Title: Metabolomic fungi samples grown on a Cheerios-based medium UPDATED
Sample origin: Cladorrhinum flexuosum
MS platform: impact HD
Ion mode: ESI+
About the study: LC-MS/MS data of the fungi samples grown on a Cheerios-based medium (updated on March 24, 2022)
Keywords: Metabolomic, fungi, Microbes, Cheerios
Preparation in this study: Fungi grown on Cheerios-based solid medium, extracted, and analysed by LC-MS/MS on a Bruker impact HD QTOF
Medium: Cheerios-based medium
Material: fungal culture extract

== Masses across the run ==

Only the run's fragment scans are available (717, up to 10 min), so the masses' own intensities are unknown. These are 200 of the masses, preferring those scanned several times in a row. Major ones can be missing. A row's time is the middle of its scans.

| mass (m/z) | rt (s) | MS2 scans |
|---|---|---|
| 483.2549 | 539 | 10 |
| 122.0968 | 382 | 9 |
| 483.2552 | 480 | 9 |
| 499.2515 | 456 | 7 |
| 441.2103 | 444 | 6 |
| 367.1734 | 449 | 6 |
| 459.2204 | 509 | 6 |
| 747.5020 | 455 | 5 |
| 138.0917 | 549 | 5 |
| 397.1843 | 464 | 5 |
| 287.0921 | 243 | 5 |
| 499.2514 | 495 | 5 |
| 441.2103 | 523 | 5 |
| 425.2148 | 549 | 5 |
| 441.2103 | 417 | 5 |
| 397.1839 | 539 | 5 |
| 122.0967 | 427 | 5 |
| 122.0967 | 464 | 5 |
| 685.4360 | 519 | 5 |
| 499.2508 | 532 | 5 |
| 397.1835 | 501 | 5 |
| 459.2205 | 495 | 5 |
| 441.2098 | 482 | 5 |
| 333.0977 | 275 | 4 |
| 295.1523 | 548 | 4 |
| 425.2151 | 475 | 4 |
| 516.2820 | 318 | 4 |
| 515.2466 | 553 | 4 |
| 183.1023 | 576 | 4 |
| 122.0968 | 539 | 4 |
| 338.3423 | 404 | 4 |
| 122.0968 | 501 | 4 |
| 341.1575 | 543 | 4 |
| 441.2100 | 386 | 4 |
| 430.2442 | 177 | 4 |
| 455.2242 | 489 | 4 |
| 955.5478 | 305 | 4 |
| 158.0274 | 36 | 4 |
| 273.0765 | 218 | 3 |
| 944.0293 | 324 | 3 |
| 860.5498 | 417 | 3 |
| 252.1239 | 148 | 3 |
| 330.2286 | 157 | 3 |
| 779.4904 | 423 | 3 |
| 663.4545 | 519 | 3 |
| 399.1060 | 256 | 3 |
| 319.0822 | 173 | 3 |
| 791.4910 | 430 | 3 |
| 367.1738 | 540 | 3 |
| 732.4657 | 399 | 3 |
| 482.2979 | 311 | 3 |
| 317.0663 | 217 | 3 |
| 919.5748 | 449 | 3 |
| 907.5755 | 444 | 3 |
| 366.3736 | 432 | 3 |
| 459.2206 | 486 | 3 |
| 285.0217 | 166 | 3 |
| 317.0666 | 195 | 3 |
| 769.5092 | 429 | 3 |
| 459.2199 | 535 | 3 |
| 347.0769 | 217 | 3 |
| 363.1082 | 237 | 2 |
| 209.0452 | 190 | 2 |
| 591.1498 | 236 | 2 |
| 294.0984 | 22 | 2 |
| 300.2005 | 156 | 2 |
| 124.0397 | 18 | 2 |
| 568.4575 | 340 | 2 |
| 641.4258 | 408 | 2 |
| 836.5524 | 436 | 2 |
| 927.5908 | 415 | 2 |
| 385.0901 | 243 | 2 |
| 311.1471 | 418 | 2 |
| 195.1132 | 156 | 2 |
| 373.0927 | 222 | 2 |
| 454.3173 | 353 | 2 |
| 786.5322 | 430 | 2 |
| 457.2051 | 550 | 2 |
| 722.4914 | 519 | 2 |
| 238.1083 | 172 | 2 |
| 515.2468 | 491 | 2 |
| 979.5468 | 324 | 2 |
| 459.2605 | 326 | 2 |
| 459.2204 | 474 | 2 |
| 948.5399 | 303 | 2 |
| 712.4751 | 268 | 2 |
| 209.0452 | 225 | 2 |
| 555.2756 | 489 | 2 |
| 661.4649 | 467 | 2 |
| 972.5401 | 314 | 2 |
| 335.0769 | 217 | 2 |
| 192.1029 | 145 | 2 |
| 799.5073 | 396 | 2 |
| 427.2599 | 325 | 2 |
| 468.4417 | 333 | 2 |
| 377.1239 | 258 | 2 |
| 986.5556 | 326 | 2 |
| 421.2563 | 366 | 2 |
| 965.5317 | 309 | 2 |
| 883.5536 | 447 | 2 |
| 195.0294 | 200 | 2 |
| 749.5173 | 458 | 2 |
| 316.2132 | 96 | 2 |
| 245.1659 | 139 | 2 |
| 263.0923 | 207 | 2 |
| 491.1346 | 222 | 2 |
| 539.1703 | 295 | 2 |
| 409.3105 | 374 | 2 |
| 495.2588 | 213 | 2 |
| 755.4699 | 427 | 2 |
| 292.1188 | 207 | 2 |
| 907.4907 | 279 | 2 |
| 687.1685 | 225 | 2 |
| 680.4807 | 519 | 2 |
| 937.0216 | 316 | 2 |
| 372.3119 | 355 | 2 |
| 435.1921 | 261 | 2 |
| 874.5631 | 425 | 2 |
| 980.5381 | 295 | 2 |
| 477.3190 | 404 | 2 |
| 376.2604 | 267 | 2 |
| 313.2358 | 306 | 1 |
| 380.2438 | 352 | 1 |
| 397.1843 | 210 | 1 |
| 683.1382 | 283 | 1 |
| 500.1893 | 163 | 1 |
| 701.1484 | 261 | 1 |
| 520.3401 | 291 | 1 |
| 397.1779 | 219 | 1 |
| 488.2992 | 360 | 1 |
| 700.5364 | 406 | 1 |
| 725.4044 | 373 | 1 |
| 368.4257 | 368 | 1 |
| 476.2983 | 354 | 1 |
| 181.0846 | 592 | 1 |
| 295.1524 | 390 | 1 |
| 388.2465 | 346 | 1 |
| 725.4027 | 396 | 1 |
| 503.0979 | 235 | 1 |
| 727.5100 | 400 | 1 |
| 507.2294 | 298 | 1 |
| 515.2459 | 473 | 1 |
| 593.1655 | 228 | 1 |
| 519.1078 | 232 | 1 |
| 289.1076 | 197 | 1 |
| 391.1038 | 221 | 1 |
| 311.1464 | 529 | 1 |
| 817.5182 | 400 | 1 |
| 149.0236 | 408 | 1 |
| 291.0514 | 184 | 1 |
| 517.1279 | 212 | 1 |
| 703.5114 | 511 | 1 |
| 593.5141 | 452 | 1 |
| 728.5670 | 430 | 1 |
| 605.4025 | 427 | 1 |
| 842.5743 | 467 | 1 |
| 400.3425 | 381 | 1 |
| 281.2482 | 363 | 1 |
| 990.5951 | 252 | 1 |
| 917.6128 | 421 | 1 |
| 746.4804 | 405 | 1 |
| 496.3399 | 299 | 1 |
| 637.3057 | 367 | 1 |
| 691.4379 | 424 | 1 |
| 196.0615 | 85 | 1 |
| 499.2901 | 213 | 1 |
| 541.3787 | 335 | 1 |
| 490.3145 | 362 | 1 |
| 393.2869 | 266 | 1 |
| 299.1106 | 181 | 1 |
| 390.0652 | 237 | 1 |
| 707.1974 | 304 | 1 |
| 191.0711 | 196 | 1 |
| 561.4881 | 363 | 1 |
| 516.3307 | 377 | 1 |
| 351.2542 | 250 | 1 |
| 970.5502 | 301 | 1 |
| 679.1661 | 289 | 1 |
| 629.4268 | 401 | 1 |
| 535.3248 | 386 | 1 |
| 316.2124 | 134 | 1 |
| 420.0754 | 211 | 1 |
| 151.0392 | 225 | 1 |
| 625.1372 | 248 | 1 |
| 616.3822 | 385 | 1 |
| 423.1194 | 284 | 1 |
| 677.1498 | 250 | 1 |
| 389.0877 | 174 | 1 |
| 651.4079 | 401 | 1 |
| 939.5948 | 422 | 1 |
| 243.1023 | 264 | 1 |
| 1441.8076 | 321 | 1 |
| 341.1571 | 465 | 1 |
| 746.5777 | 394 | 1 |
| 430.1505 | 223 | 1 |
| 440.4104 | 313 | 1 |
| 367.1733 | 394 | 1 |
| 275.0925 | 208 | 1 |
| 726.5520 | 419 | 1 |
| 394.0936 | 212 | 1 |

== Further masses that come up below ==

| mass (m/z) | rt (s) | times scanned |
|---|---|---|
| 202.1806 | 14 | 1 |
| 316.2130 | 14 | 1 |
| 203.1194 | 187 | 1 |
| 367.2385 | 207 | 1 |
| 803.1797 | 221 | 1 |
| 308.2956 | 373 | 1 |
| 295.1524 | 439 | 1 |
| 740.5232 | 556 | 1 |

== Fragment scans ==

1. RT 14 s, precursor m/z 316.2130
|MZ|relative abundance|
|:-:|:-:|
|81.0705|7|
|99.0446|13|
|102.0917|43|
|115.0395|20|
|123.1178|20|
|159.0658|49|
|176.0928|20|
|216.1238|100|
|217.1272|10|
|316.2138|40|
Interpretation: Tentatively COC(=O)CCC(=O)OCCN1C(C)(C)CC(O)CC1(C)C or a related isomer (C16H29NO5, [M+H]+). (p = 0.52).
Annotated peaks:
316.2138: C16H30NO5+ (precursor)
216.1238: C10H18NO4+
176.0928: C7H14NO4+
159.0658: C7H11O4+
123.1178: C9H15+
115.0395: C5H7O3+
102.0917: C5H12NO+
99.0446: C5H7O2+
81.0705: C6H9+
Structure candidates for C16H29NO5 [M+H]+, most likely first:
0.38 COC(=O)CCC(=O)OCCN1C(C)(C)CC(O)CC1(C)C
0.06 C=C(CC(=O)OC)OOCCN1C(C)(C)CC(O)CC1(C)C
0.03 COC(=O)CCC(=O)OCCN1C(C)(C)CCC(O)C1(C)C
0.53 something else

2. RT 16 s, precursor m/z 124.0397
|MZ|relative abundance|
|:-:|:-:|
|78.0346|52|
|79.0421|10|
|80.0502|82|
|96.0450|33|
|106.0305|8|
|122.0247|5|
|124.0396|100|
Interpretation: nicotinic acid, C6H5NO2, [M+H]+, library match (level 2). SMILES C(=O)(O)c1cccnc1 Alternative with the same formula: Isonicotinic acid (O=C(O)c1ccncc1). Belongs to Pyridines and derivatives.
Annotated peaks:
124.0396: C6H6NO2+ (precursor)
96.0450: C5H6NO+ (CO lost)
80.0502: C5H6N+ (CO2 lost)
78.0346: C5H4N+ (CH2O2 lost)

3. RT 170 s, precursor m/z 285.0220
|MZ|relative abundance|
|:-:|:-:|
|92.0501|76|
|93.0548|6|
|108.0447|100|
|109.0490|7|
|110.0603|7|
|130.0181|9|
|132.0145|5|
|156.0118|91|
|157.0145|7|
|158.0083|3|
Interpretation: Sulfachloropyridazine, C10H9ClN4O2S, [M+H]+, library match (level 2). SMILES Nc1ccc(S(=O)(=O)Nc2ccc(Cl)nn2)cc1.
Annotated peaks:
156.0118: C6H6NO2S+ from *S(=O)(=O)c1ccc(N)cc1
130.0181: C4H5ClN3+ from *Nc1ccc(Cl)nn1
110.0603: C6H8NO+
108.0447: C6H6NO+
92.0501: C6H6N+ from *c1ccc(N)cc1

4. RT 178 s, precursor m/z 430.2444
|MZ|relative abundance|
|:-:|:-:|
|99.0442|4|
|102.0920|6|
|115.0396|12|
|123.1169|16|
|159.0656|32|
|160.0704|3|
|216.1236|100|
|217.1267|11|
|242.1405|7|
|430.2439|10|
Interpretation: [M+H]+ of C21H35NO8, probably COC(=O)CCC(=O)OCCN1C(C)(C)CC(OC(=O)CCC(=O)OC)CC1(C)C. (p = 0.78). Class: Carboxylic acids and derivatives.
Annotated peaks:
430.2439: C21H36NO8+ (precursor)
242.1405: C12H20NO4+
216.1236: C10H18NO4+
159.0656: C7H11O4+ from *CCOC(=O)CCC(=O)OC
123.1169: C9H15+
115.0396: C5H7O3+ from *C(=O)CCC(=O)OC
102.0920: C5H12NO+
Structure candidates for C21H35NO8 [M+H]+, most likely first:
0.78 COC(=O)CCC(=O)OCCN1C(C)(C)CC(OC(=O)CCC(=O)OC)CC1(C)C
0.22 something else

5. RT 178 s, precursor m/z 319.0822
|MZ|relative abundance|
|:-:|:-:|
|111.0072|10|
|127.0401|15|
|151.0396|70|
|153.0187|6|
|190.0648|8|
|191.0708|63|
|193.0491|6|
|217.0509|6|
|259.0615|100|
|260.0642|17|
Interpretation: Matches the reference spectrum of Octoketide 4b. Formula C16H14O7, ion [M+H]+, structure Cc1cc(O)cc2c1C(=O)CC(O)(Cc1cc(=O)cc(O)o1)O2.
Annotated peaks:
259.0615: C14H11O5+ (C2H4O2 lost)
217.0509: C12H9O4+
191.0708: C11H11O3+
153.0187: C7H5O4+
151.0396: C8H7O3+
127.0401: C6H7O3+ from *Cc1cc(=O)cc(O)o1
111.0072: C5H3O3+ from *c1cc(=O)cc(O)o1

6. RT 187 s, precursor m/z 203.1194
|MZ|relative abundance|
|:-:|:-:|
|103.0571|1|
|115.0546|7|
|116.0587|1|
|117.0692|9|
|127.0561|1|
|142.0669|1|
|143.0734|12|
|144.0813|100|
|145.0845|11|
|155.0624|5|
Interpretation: [M+H]+ of N-Acetyltryptamine (C12H14N2O); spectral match. CC(=O)NCCc1c[nH]c2ccccc12.
Annotated peaks:
144.0813: C10H10N+ from *CCc1c[nH]c2ccccc12
143.0734: C10H9N+•
115.0546: C9H7+ (C3H8N2O lost)

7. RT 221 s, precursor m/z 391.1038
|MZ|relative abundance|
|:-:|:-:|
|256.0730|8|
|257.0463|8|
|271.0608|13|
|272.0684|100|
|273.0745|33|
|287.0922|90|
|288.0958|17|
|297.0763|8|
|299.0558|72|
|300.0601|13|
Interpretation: [M+H]+ of C19H18O9; best candidate, uncertain: COC(=O)c1cc(O)cc(OC)c1Oc1cc(C)cc(OC(C)=O)c1C(=O)O. (p = 0.62). Class: Benzene and substituted derivatives.
Annotated peaks:
299.0558: C16H11O6+ (C3H8O3 lost)
297.0763: C17H13O5+ (C2H6O4 lost)
287.0922: C16H15O5+
272.0684: C15H12O5+•
271.0608: C15H11O5+
257.0463: C14H9O5+
Structure candidates for C19H18O9 [M+H]+, most likely first:
0.62 COC(=O)c1cc(O)cc(OC)c1Oc1cc(C)cc(OC(C)=O)c1C(=O)O
0.04 COC(=O)c1cc(OC(C)=O)cc(OC)c1Oc1cc(C)cc(O)c1C(=O)O (in silico)
0.34 something else

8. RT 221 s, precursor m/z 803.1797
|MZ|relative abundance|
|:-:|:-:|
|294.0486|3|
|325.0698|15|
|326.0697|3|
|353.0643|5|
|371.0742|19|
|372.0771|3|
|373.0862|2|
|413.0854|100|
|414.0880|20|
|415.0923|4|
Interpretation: Elutes with scan 7, and together they fit one molecule, C19H18O9, as [M+H]+ there and [2M+Na]+ here. [2M+Na]+ of C19H18O9; best candidate, uncertain: COC(=O)c1cc(O)cc(OC)c1Oc1cc(C)cc(OC(C)=O)c1C(=O)O. (p = 0.50). Class: Benzene and substituted derivatives. This ion alone may not settle the call.
Annotated peaks:
413.0854: C19H18NaO9+
371.0742: C17H16NaO8+
353.0643: C17H14NaO7+
325.0698: C16H14NaO6+

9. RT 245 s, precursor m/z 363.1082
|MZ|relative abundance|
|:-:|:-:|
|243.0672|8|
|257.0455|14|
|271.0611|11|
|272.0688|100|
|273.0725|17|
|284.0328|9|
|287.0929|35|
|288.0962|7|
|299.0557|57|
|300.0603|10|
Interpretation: C18H18O8, seen as [M+H]+. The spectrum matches methyl asterrate, COC(=O)c1cc(O)cc(OC)c1Oc1cc(C)cc(O)c1C(=O)OC (MSI level 2).
Annotated peaks:
299.0557: C16H11O6+
287.0929: C16H15O5+ (C2H4O3 lost)
272.0688: C15H12O5+•
271.0611: C15H11O5+ (C3H8O3 lost)
257.0455: C14H9O5+

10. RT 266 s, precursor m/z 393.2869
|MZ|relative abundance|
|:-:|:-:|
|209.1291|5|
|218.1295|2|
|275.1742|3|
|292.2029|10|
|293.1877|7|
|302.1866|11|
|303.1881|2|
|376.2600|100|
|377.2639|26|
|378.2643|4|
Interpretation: [M+NH4]+ of C21H33N3O3; best candidate, uncertain: CC(C)(C)C(=O)Nc1cc(NC(=O)C(C)(C)C)cc(NC(=O)C(C)(C)C)c1. (p = 0.67).
Annotated peaks:
376.2600: C21H34N3O3+ (NH3 lost)
293.1877: C16H25N2O3+
292.2029: C16H26N3O2+
209.1291: C11H17N2O2+
Structure candidates for C21H33N3O3 [M+NH4]+, most likely first:
0.67 CC(C)(C)C(=O)Nc1cc(NC(=O)C(C)(C)C)cc(NC(=O)C(C)(C)C)c1
0.05 N-[3,5-bis(2-methylbutanoylamino)phenyl]-2-methylbutanamide, CCC(C)C(=O)Nc1cc(NC(=O)C(C)CC)cc(NC(=O)C(C)CC)c1
0.28 something else

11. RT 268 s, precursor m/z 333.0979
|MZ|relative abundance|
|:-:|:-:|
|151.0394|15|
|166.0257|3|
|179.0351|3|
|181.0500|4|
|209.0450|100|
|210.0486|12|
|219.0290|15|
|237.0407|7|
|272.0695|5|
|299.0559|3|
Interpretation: sulochrin, C17H16O7, [M+H]+, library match (level 2). SMILES c1c(C)cc(O)c(C(=O)c2c(OC)cc(O)cc2C(=O)OC)c1O Stereochemistry is not determined.
Annotated peaks:
237.0407: C11H9O6+ (C6H8O lost)
219.0290: C11H7O5+
209.0450: C10H9O5+ from *C(=O)c1c(OC)cc(O)cc1C(=O)OC
181.0500: C9H9O4+ from *c1c(OC)cc(O)cc1C(=O)OC
179.0351: C9H7O4+
151.0394: C8H7O3+ from *C(=O)c1c(O)cc(C)cc1O

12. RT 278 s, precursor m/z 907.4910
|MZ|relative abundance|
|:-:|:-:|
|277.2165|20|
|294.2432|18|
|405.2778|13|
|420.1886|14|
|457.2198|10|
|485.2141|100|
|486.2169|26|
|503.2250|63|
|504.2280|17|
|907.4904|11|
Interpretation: [M+H]+ of C46H66N8O11; probably Aselacin C, CCCCCC=CC=CC(=O)CCCCCCCC(=O)NC(CCC(N)=O)C(=O)NC1C(=O)NCCC(=O)NC(Cc2c[nH]c3ccccc23)C(=O)NC(CO)C(=O)NCC(=O)OC1C or a near isomer. (p = 0.73). Class: Peptidomimetics.
Annotated peaks:
907.4904: C46H67N8O11+ (precursor)
294.2432: C18H32NO2+
277.2165: C18H29O2+

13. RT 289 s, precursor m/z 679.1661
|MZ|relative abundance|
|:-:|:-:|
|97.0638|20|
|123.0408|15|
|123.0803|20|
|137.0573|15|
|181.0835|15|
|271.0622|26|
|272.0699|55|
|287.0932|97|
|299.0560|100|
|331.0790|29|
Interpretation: Tentatively Geomycin B, COC(=O)c1cc(OC(=O)c2c(O)cc(C)cc2Oc2c(OC)cc(O)cc2C(=O)OC)cc(OC)c1Oc1cc(C)cc(O)c1C(=O)O or a related isomer (C34H30O15, [M+H]+). (p = 0.51). Class: Depsides and depsidones. A better scan would help confirm this.
Annotated peaks:
299.0560: C16H11O6+
287.0932: C16H15O5+
272.0699: C15H12O5+•
271.0622: C15H11O5+
Structure candidates for C34H30O15 [M+H]+, most likely first:
0.32 Geomycin B, COC(=O)c1cc(OC(=O)c2c(O)cc(C)cc2Oc2c(OC)cc(O)cc2C(=O)OC)cc(OC)c1Oc1cc(C)cc(O)c1C(=O)O
0.68 something else

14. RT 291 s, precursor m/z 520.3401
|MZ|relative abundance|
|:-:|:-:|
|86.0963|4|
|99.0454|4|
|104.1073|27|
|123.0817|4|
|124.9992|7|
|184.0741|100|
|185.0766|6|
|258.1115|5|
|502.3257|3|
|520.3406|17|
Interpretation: lysophosphatidylcholine; LPC 18:2; C26H50NO7P; [M+H]+.
Annotated peaks:
520.3406: C26H51NO7P+ (precursor)
258.1115: C8H21NO6P+
184.0741: C5H15NO4P+
104.1073: C5H14NO+
86.0963: C5H12N+

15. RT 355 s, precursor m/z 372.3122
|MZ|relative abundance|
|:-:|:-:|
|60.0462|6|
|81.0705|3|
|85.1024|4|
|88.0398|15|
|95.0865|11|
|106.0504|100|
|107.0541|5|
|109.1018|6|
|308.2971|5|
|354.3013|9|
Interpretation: Level 2: Ser-C18:0 | C21H41NO4 | [M+H]+ | CCCCCCCCCCCCCCCCCC(=O)NC(CO)C(=O)O Branching and double-bond position are not determined by this spectrum.
Annotated peaks:
354.3013: C21H40NO3+ (H2O lost)
308.2971: C20H38NO+ (CH2O2 + H2O lost)
109.1018: C8H13+
106.0504: C3H8NO3+
95.0865: C7H11+
88.0398: C3H6NO2+
85.1024: C6H13+
81.0705: C6H9+

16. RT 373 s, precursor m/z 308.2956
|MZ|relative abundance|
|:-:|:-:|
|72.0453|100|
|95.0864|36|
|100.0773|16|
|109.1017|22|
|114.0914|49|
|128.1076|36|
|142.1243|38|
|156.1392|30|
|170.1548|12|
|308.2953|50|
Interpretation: Tentatively the lipid FA 18:2 amide of dimethylamine (C20H37NO, [M+H]+). (p = 0.59).
Annotated peaks:
308.2953: C20H38NO+ (precursor)
170.1548: C10H20NO+
156.1392: C9H18NO+
128.1076: C7H14NO+
114.0914: C6H12NO+
109.1017: C8H13+
95.0864: C7H11+
72.0453: C3H6NO+

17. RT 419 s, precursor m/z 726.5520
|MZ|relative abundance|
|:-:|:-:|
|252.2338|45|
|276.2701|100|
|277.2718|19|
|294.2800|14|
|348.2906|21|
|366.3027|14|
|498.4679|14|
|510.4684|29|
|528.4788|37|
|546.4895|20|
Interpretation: Probably HexCer 35:3;O3, C41H75NO9, as [M+H]+. (p = 0.90).
Annotated peaks:
546.4895: C35H64NO3+
528.4788: C35H62NO2+
498.4679: C34H60NO+
366.3027: C22H40NO3+
348.2906: C22H38NO2+
294.2800: C19H36NO+
276.2701: C19H34N+
252.2338: C16H30NO+

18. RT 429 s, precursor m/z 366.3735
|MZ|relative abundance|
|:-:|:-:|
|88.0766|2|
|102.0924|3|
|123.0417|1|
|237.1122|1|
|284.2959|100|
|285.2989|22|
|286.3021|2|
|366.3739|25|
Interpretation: [M+H]+ of C24H47NO; probably N-cyclohexyloctadecanamide, CCCCCCCCCCCCCCCCCC(=O)NC1CCCCC1 or a near isomer. (p = 0.78). Class: Fatty Acyls.
Annotated peaks:
366.3739: C24H48NO+ (precursor)
284.2959: C18H38NO+ (C6H10 lost)

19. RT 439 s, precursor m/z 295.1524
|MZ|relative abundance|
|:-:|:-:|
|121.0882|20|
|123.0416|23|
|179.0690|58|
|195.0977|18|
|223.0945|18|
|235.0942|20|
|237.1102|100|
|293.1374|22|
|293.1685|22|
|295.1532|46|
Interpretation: [M+H]+ of C12H18N6O3; best candidate, uncertain: Puromycin aminonucleoside, CN(C)c1ncnc2c1ncn2C1OC(CO)C(N)C1O. The call may need more than this one scan. (p = 0.52).
Annotated peaks:
295.1532: C12H19N6O3+ (precursor)
237.1102: C9H13N6O2+ (C3H6O lost)
235.0942: C9H11N6O2+ (C3H8O lost)
223.0945: C8H11N6O2+ (C4H8O lost)
179.0690: C6H7N6O+
121.0882: C8H11N+•
Structure candidates for C12H18N6O3 [M+H]+, most likely first:
0.52 Puromycin aminonucleoside, CN(C)c1ncnc2c1ncn2C1OC(CO)C(N)C1O
0.03 CN(C)c1ncnc2c1ncn2C1OC(CO)C(O)C1N
0.45 something else

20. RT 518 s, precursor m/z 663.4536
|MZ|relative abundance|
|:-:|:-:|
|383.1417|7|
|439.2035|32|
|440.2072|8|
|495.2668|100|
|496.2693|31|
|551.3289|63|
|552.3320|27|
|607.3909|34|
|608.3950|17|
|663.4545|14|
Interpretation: Level 2: Tris(2,4-di-tert-butylphenyl)phosphate | C42H63O4P | [M+H]+ | CC(C)(C)c1ccc(OP(=O)(Oc2ccc(C(C)(C)C)cc2C(C)(C)C)Oc2ccc(C(C)(C)C)cc2C(C)(C)C)c(C(C)(C)C)c1.
Annotated peaks:
663.4545: C42H64O4P+ (precursor)
607.3909: C38H56O4P+ (C4H8 lost)
551.3289: C34H48O4P+
495.2668: C30H40O4P+
439.2035: C26H32O4P+
383.1417: C22H24O4P+

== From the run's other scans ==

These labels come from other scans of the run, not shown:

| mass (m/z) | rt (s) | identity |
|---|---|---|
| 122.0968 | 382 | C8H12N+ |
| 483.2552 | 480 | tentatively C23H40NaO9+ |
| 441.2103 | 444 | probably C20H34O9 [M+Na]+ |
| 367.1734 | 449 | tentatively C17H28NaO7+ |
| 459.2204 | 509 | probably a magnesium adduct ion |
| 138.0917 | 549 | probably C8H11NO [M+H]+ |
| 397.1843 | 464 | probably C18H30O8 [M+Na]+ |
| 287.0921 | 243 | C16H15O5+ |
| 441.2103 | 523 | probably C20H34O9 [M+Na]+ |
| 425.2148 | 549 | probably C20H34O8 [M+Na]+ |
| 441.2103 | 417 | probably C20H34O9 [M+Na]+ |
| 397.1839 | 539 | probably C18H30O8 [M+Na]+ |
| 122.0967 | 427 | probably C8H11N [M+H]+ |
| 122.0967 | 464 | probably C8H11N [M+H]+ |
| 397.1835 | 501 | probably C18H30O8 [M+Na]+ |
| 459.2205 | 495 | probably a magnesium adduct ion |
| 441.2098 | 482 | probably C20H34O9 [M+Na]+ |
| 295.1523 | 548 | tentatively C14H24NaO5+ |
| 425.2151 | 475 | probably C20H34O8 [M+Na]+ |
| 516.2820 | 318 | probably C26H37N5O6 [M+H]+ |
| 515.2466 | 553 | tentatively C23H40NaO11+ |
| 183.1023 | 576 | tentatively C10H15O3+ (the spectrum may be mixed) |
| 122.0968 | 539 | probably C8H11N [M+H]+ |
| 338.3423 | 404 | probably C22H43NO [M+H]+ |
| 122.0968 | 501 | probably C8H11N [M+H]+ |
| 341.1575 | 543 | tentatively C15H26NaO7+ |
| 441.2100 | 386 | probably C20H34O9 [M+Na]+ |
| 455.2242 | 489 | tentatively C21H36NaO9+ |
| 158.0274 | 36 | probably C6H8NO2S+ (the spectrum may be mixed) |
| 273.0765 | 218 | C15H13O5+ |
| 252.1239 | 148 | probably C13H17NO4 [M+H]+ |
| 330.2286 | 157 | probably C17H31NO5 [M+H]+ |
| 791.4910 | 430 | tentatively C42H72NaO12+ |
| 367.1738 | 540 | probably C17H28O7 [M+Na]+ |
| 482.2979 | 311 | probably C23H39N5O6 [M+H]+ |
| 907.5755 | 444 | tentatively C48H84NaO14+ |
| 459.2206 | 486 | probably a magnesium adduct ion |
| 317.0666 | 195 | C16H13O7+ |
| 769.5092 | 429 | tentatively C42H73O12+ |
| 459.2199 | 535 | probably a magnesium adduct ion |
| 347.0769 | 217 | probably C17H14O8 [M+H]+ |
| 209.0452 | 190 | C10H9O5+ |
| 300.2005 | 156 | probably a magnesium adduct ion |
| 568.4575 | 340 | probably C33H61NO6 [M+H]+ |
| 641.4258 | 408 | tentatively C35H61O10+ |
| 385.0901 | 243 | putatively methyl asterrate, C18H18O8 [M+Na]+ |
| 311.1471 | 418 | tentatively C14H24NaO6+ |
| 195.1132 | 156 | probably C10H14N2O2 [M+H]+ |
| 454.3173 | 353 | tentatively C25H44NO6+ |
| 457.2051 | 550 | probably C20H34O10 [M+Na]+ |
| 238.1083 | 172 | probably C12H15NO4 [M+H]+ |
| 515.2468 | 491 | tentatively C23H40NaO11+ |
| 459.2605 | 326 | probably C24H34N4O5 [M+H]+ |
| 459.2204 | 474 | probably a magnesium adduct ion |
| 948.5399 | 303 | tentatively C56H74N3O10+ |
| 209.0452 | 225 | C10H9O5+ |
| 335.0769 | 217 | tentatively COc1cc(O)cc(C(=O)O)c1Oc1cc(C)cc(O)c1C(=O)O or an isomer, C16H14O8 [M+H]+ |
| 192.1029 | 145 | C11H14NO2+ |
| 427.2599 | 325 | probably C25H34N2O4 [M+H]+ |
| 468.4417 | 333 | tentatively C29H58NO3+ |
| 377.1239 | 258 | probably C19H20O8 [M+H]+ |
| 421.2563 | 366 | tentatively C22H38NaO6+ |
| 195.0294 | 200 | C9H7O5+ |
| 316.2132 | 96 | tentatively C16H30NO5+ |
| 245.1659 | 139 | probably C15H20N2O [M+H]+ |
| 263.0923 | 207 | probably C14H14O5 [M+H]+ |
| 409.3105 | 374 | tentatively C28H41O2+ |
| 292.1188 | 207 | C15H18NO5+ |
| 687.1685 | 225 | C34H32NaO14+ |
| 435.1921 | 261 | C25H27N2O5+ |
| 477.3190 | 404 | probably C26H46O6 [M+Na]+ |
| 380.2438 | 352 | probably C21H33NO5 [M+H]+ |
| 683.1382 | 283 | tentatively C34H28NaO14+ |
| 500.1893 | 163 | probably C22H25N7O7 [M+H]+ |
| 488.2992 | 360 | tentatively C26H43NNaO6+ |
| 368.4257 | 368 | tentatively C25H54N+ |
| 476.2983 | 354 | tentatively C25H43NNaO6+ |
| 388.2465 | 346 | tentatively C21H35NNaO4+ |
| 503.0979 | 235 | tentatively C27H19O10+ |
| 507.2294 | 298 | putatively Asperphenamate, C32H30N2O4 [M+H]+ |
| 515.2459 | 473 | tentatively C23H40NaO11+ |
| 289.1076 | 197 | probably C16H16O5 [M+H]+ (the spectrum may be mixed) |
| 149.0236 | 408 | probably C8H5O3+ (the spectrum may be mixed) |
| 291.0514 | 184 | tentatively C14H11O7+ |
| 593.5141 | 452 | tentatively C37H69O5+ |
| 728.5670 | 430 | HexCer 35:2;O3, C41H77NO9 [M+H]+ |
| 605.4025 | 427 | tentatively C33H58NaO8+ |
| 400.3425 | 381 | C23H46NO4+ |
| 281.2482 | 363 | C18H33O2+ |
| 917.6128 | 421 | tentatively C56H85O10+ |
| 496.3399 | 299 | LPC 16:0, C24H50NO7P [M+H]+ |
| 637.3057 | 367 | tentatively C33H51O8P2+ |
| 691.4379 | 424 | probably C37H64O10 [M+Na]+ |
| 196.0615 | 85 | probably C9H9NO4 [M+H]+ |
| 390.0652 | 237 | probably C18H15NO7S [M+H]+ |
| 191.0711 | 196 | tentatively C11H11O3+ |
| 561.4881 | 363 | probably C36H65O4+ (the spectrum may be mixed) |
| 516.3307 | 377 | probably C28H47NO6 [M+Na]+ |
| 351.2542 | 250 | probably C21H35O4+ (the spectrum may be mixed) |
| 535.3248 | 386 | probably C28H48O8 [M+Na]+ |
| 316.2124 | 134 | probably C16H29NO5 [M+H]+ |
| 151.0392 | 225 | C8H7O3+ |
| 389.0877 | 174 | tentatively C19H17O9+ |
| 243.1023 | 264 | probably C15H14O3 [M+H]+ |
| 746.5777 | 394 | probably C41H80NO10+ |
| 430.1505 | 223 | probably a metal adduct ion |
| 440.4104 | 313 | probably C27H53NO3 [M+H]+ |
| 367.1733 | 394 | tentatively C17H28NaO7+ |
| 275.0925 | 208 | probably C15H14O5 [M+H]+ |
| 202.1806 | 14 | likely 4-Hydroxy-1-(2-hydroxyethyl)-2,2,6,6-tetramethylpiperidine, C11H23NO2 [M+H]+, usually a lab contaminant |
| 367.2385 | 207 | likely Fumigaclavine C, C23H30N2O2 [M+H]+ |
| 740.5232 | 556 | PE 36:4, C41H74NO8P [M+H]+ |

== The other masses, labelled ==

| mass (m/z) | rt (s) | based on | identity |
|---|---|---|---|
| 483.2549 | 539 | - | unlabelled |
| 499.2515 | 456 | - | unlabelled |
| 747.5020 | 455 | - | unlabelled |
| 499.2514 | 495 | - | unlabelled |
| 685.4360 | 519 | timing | probably [M+Na]+ of the molecule that gives 663.4545 (putatively Tris(2,4-di-tert-butylphenyl)phosphate), usually a lab contaminant |
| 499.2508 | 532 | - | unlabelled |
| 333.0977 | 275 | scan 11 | putatively sulochrin, C17H16O7 [M+H]+ |
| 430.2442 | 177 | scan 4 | likely COC(=O)CCC(=O)OCCN1C(C)(C)CC(OC(=O)CCC(=O)OC)CC1(C)C, C21H35NO8 [M+H]+, usually a lab contaminant |
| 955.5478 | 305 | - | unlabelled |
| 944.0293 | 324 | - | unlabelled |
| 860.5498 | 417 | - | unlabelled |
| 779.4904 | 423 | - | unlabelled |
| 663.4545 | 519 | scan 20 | putatively Tris(2,4-di-tert-butylphenyl)phosphate, C42H63O4P [M+H]+, usually a lab contaminant |
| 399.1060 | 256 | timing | probably [M+Na]+ of the molecule that gives 377.1239 (C19H20O8) |
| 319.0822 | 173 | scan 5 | putatively Octoketide 4b, C16H14O7 [M+H]+ |
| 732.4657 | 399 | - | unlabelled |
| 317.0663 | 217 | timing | probably [M+H-H2O]+ of the molecule that gives 335.0769 (tentatively COc1cc(O)cc(C(=O)O)c1Oc1cc(C)cc(O)c1C(=O)O or an isomer) |
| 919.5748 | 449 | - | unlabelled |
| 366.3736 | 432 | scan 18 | likely N-cyclohexyloctadecanamide or an isomer, C24H47NO [M+H]+, usually a lab contaminant |
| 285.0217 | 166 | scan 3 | putatively Sulfachloropyridazine, C10H9ClN4O2S [M+H]+, often an added standard |
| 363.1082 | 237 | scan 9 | putatively methyl asterrate, C18H18O8 [M+H]+ |
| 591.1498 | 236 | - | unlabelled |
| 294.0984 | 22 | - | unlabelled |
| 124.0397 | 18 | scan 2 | putatively nicotinic acid or an isomer, C6H5NO2 [M+H]+ |
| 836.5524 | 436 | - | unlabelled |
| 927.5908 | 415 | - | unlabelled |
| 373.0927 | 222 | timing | probably [M+H-H2O]+ of the molecule that gives 391.1038 (C19H18O9) |
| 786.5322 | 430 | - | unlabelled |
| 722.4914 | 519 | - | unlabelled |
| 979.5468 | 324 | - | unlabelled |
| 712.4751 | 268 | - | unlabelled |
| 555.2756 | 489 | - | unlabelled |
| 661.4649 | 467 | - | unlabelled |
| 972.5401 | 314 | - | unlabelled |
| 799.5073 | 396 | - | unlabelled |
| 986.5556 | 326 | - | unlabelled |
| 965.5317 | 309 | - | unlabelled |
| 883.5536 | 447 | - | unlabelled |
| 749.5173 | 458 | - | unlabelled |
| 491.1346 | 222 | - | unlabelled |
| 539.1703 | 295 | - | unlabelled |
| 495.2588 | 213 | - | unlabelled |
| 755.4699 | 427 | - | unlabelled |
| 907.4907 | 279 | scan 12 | likely Aselacin C or an isomer, C46H66N8O11 [M+H]+ |
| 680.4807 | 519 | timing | probably [M+NH4]+ of the molecule that gives 663.4545 (putatively Tris(2,4-di-tert-butylphenyl)phosphate), usually a lab contaminant |
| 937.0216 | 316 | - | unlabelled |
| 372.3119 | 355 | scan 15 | putatively Ser-C18:0 or an isomer, C21H41NO4 [M+H]+ |
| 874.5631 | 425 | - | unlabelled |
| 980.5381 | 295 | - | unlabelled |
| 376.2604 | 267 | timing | probably [M+H]+ of the molecule that gives 393.2869 (C21H33N3O3), usually a lab contaminant |
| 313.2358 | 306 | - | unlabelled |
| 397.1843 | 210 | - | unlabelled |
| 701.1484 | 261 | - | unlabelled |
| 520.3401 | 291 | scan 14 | LPC 18:2, C26H50NO7P [M+H]+ |
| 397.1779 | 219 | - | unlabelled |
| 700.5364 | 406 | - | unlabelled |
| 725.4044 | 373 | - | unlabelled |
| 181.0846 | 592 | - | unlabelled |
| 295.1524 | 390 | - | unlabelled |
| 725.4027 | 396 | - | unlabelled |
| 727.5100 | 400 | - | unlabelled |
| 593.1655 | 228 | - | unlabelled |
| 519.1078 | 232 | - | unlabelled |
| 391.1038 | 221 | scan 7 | tentatively COC(=O)c1cc(O)cc(OC)c1Oc1cc(C)cc(OC(C)=O)c1C(=O)O, C19H18O9 [M+H]+ |
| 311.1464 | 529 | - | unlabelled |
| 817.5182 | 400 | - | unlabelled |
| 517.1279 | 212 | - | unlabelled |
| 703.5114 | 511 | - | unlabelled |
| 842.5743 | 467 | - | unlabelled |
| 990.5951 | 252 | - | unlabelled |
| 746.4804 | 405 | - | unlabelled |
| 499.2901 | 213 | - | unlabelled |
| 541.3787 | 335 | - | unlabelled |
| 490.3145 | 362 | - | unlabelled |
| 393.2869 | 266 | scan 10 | tentatively CC(C)(C)C(=O)Nc1cc(NC(=O)C(C)(C)C)cc(NC(=O)C(C)(C)C)c1, C21H33N3O3 [M+NH4]+, usually a lab contaminant |
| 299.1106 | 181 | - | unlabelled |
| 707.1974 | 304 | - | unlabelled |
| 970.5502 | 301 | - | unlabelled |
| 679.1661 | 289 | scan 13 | tentatively Geomycin B or an isomer, C34H30O15 [M+H]+ |
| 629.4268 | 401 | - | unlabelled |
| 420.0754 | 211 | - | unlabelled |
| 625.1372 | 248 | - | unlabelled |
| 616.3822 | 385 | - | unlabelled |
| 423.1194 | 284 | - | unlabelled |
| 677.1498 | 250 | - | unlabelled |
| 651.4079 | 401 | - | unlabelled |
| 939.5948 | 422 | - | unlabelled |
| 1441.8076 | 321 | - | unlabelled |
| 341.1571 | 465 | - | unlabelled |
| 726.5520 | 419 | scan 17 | likely HexCer 35:3;O3, C41H75NO9 [M+H]+ |
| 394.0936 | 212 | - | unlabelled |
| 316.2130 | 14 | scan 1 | tentatively COC(=O)CCC(=O)OCCN1C(C)(C)CC(O)CC1(C)C or an isomer, C16H29NO5 [M+H]+, usually a lab contaminant |
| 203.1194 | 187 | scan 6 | putatively N-Acetyltryptamine, C12H14N2O [M+H]+ |
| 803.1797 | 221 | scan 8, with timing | probably [2M+Na]+ of the molecule that gives 391.1038 (C19H18O9) |
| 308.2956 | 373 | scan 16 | tentatively FA 18:2 amide of dimethylamine, C20H37NO [M+H]+ |
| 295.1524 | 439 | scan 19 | tentatively Puromycin aminonucleoside, C12H18N6O3 [M+H]+ |

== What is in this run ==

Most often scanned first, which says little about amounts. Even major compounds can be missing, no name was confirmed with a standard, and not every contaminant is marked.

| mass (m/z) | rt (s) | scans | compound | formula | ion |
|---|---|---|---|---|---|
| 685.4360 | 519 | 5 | putatively Tris(2,4-di-tert-butylphenyl)phosphate, usually a lab contaminant | C42H63O4P | probably [M+Na]+ |
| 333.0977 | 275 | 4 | putatively sulochrin | C17H16O7 | [M+H]+ |
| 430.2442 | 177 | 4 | likely COC(=O)CCC(=O)OCCN1C(C)(C)CC(OC(=O)CCC(=O)OC)CC1(C)C, usually a lab contaminant | C21H35NO8 | [M+H]+ |
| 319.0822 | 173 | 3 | putatively Octoketide 4b | C16H14O7 | [M+H]+ |
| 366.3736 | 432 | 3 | likely N-cyclohexyloctadecanamide or an isomer, usually a lab contaminant | C24H47NO | [M+H]+ |
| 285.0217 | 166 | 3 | putatively Sulfachloropyridazine, often an added standard | C10H9ClN4O2S | [M+H]+ |
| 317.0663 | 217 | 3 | tentatively COc1cc(O)cc(C(=O)O)c1Oc1cc(C)cc(O)c1C(=O)O or an isomer | C16H14O8 | probably [M+H-H2O]+ |
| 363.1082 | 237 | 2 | putatively methyl asterrate | C18H18O8 | [M+H]+ |
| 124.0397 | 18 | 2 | putatively nicotinic acid or an isomer | C6H5NO2 | [M+H]+ |
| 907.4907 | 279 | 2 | likely Aselacin C or an isomer | C46H66N8O11 | [M+H]+ |
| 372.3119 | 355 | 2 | putatively Ser-C18:0 or an isomer | C21H41NO4 | [M+H]+ |
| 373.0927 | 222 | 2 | tentatively COC(=O)c1cc(O)cc(OC)c1Oc1cc(C)cc(OC(C)=O)c1C(=O)O | C19H18O9 | probably [M+H-H2O]+ |
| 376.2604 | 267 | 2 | tentatively CC(C)(C)C(=O)Nc1cc(NC(=O)C(C)(C)C)cc(NC(=O)C(C)(C)C)c1, usually a lab contaminant | C21H33N3O3 | probably [M+H]+ |
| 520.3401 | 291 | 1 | LPC 18:2 | C26H50NO7P | [M+H]+ |
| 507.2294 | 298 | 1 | putatively Asperphenamate | C32H30N2O4 | [M+H]+ |
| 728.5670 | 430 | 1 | HexCer 35:2;O3 | C41H77NO9 | [M+H]+ |
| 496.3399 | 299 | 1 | LPC 16:0 | C24H50NO7P | [M+H]+ |
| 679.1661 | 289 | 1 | tentatively Geomycin B or an isomer | C34H30O15 | [M+H]+ |
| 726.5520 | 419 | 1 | likely HexCer 35:3;O3 | C41H75NO9 | [M+H]+ |
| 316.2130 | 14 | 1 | tentatively COC(=O)CCC(=O)OCCN1C(C)(C)CC(O)CC1(C)C or an isomer, usually a lab contaminant | C16H29NO5 | [M+H]+ |
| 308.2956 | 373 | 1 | tentatively FA 18:2 amide of dimethylamine | C20H37NO | [M+H]+ |
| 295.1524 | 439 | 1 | tentatively Puromycin aminonucleoside | C12H18N6O3 | [M+H]+ |
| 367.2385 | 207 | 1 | likely Fumigaclavine C | C23H30N2O2 | [M+H]+ |
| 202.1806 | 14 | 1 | likely 4-Hydroxy-1-(2-hydroxyethyl)-2,2,6,6-tetramethylpiperidine, usually a lab contaminant | C11H23NO2 | [M+H]+ |
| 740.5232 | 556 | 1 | PE 36:4 | C41H74NO8P | [M+H]+ |
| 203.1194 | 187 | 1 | putatively N-Acetyltryptamine | C12H14N2O | [M+H]+ |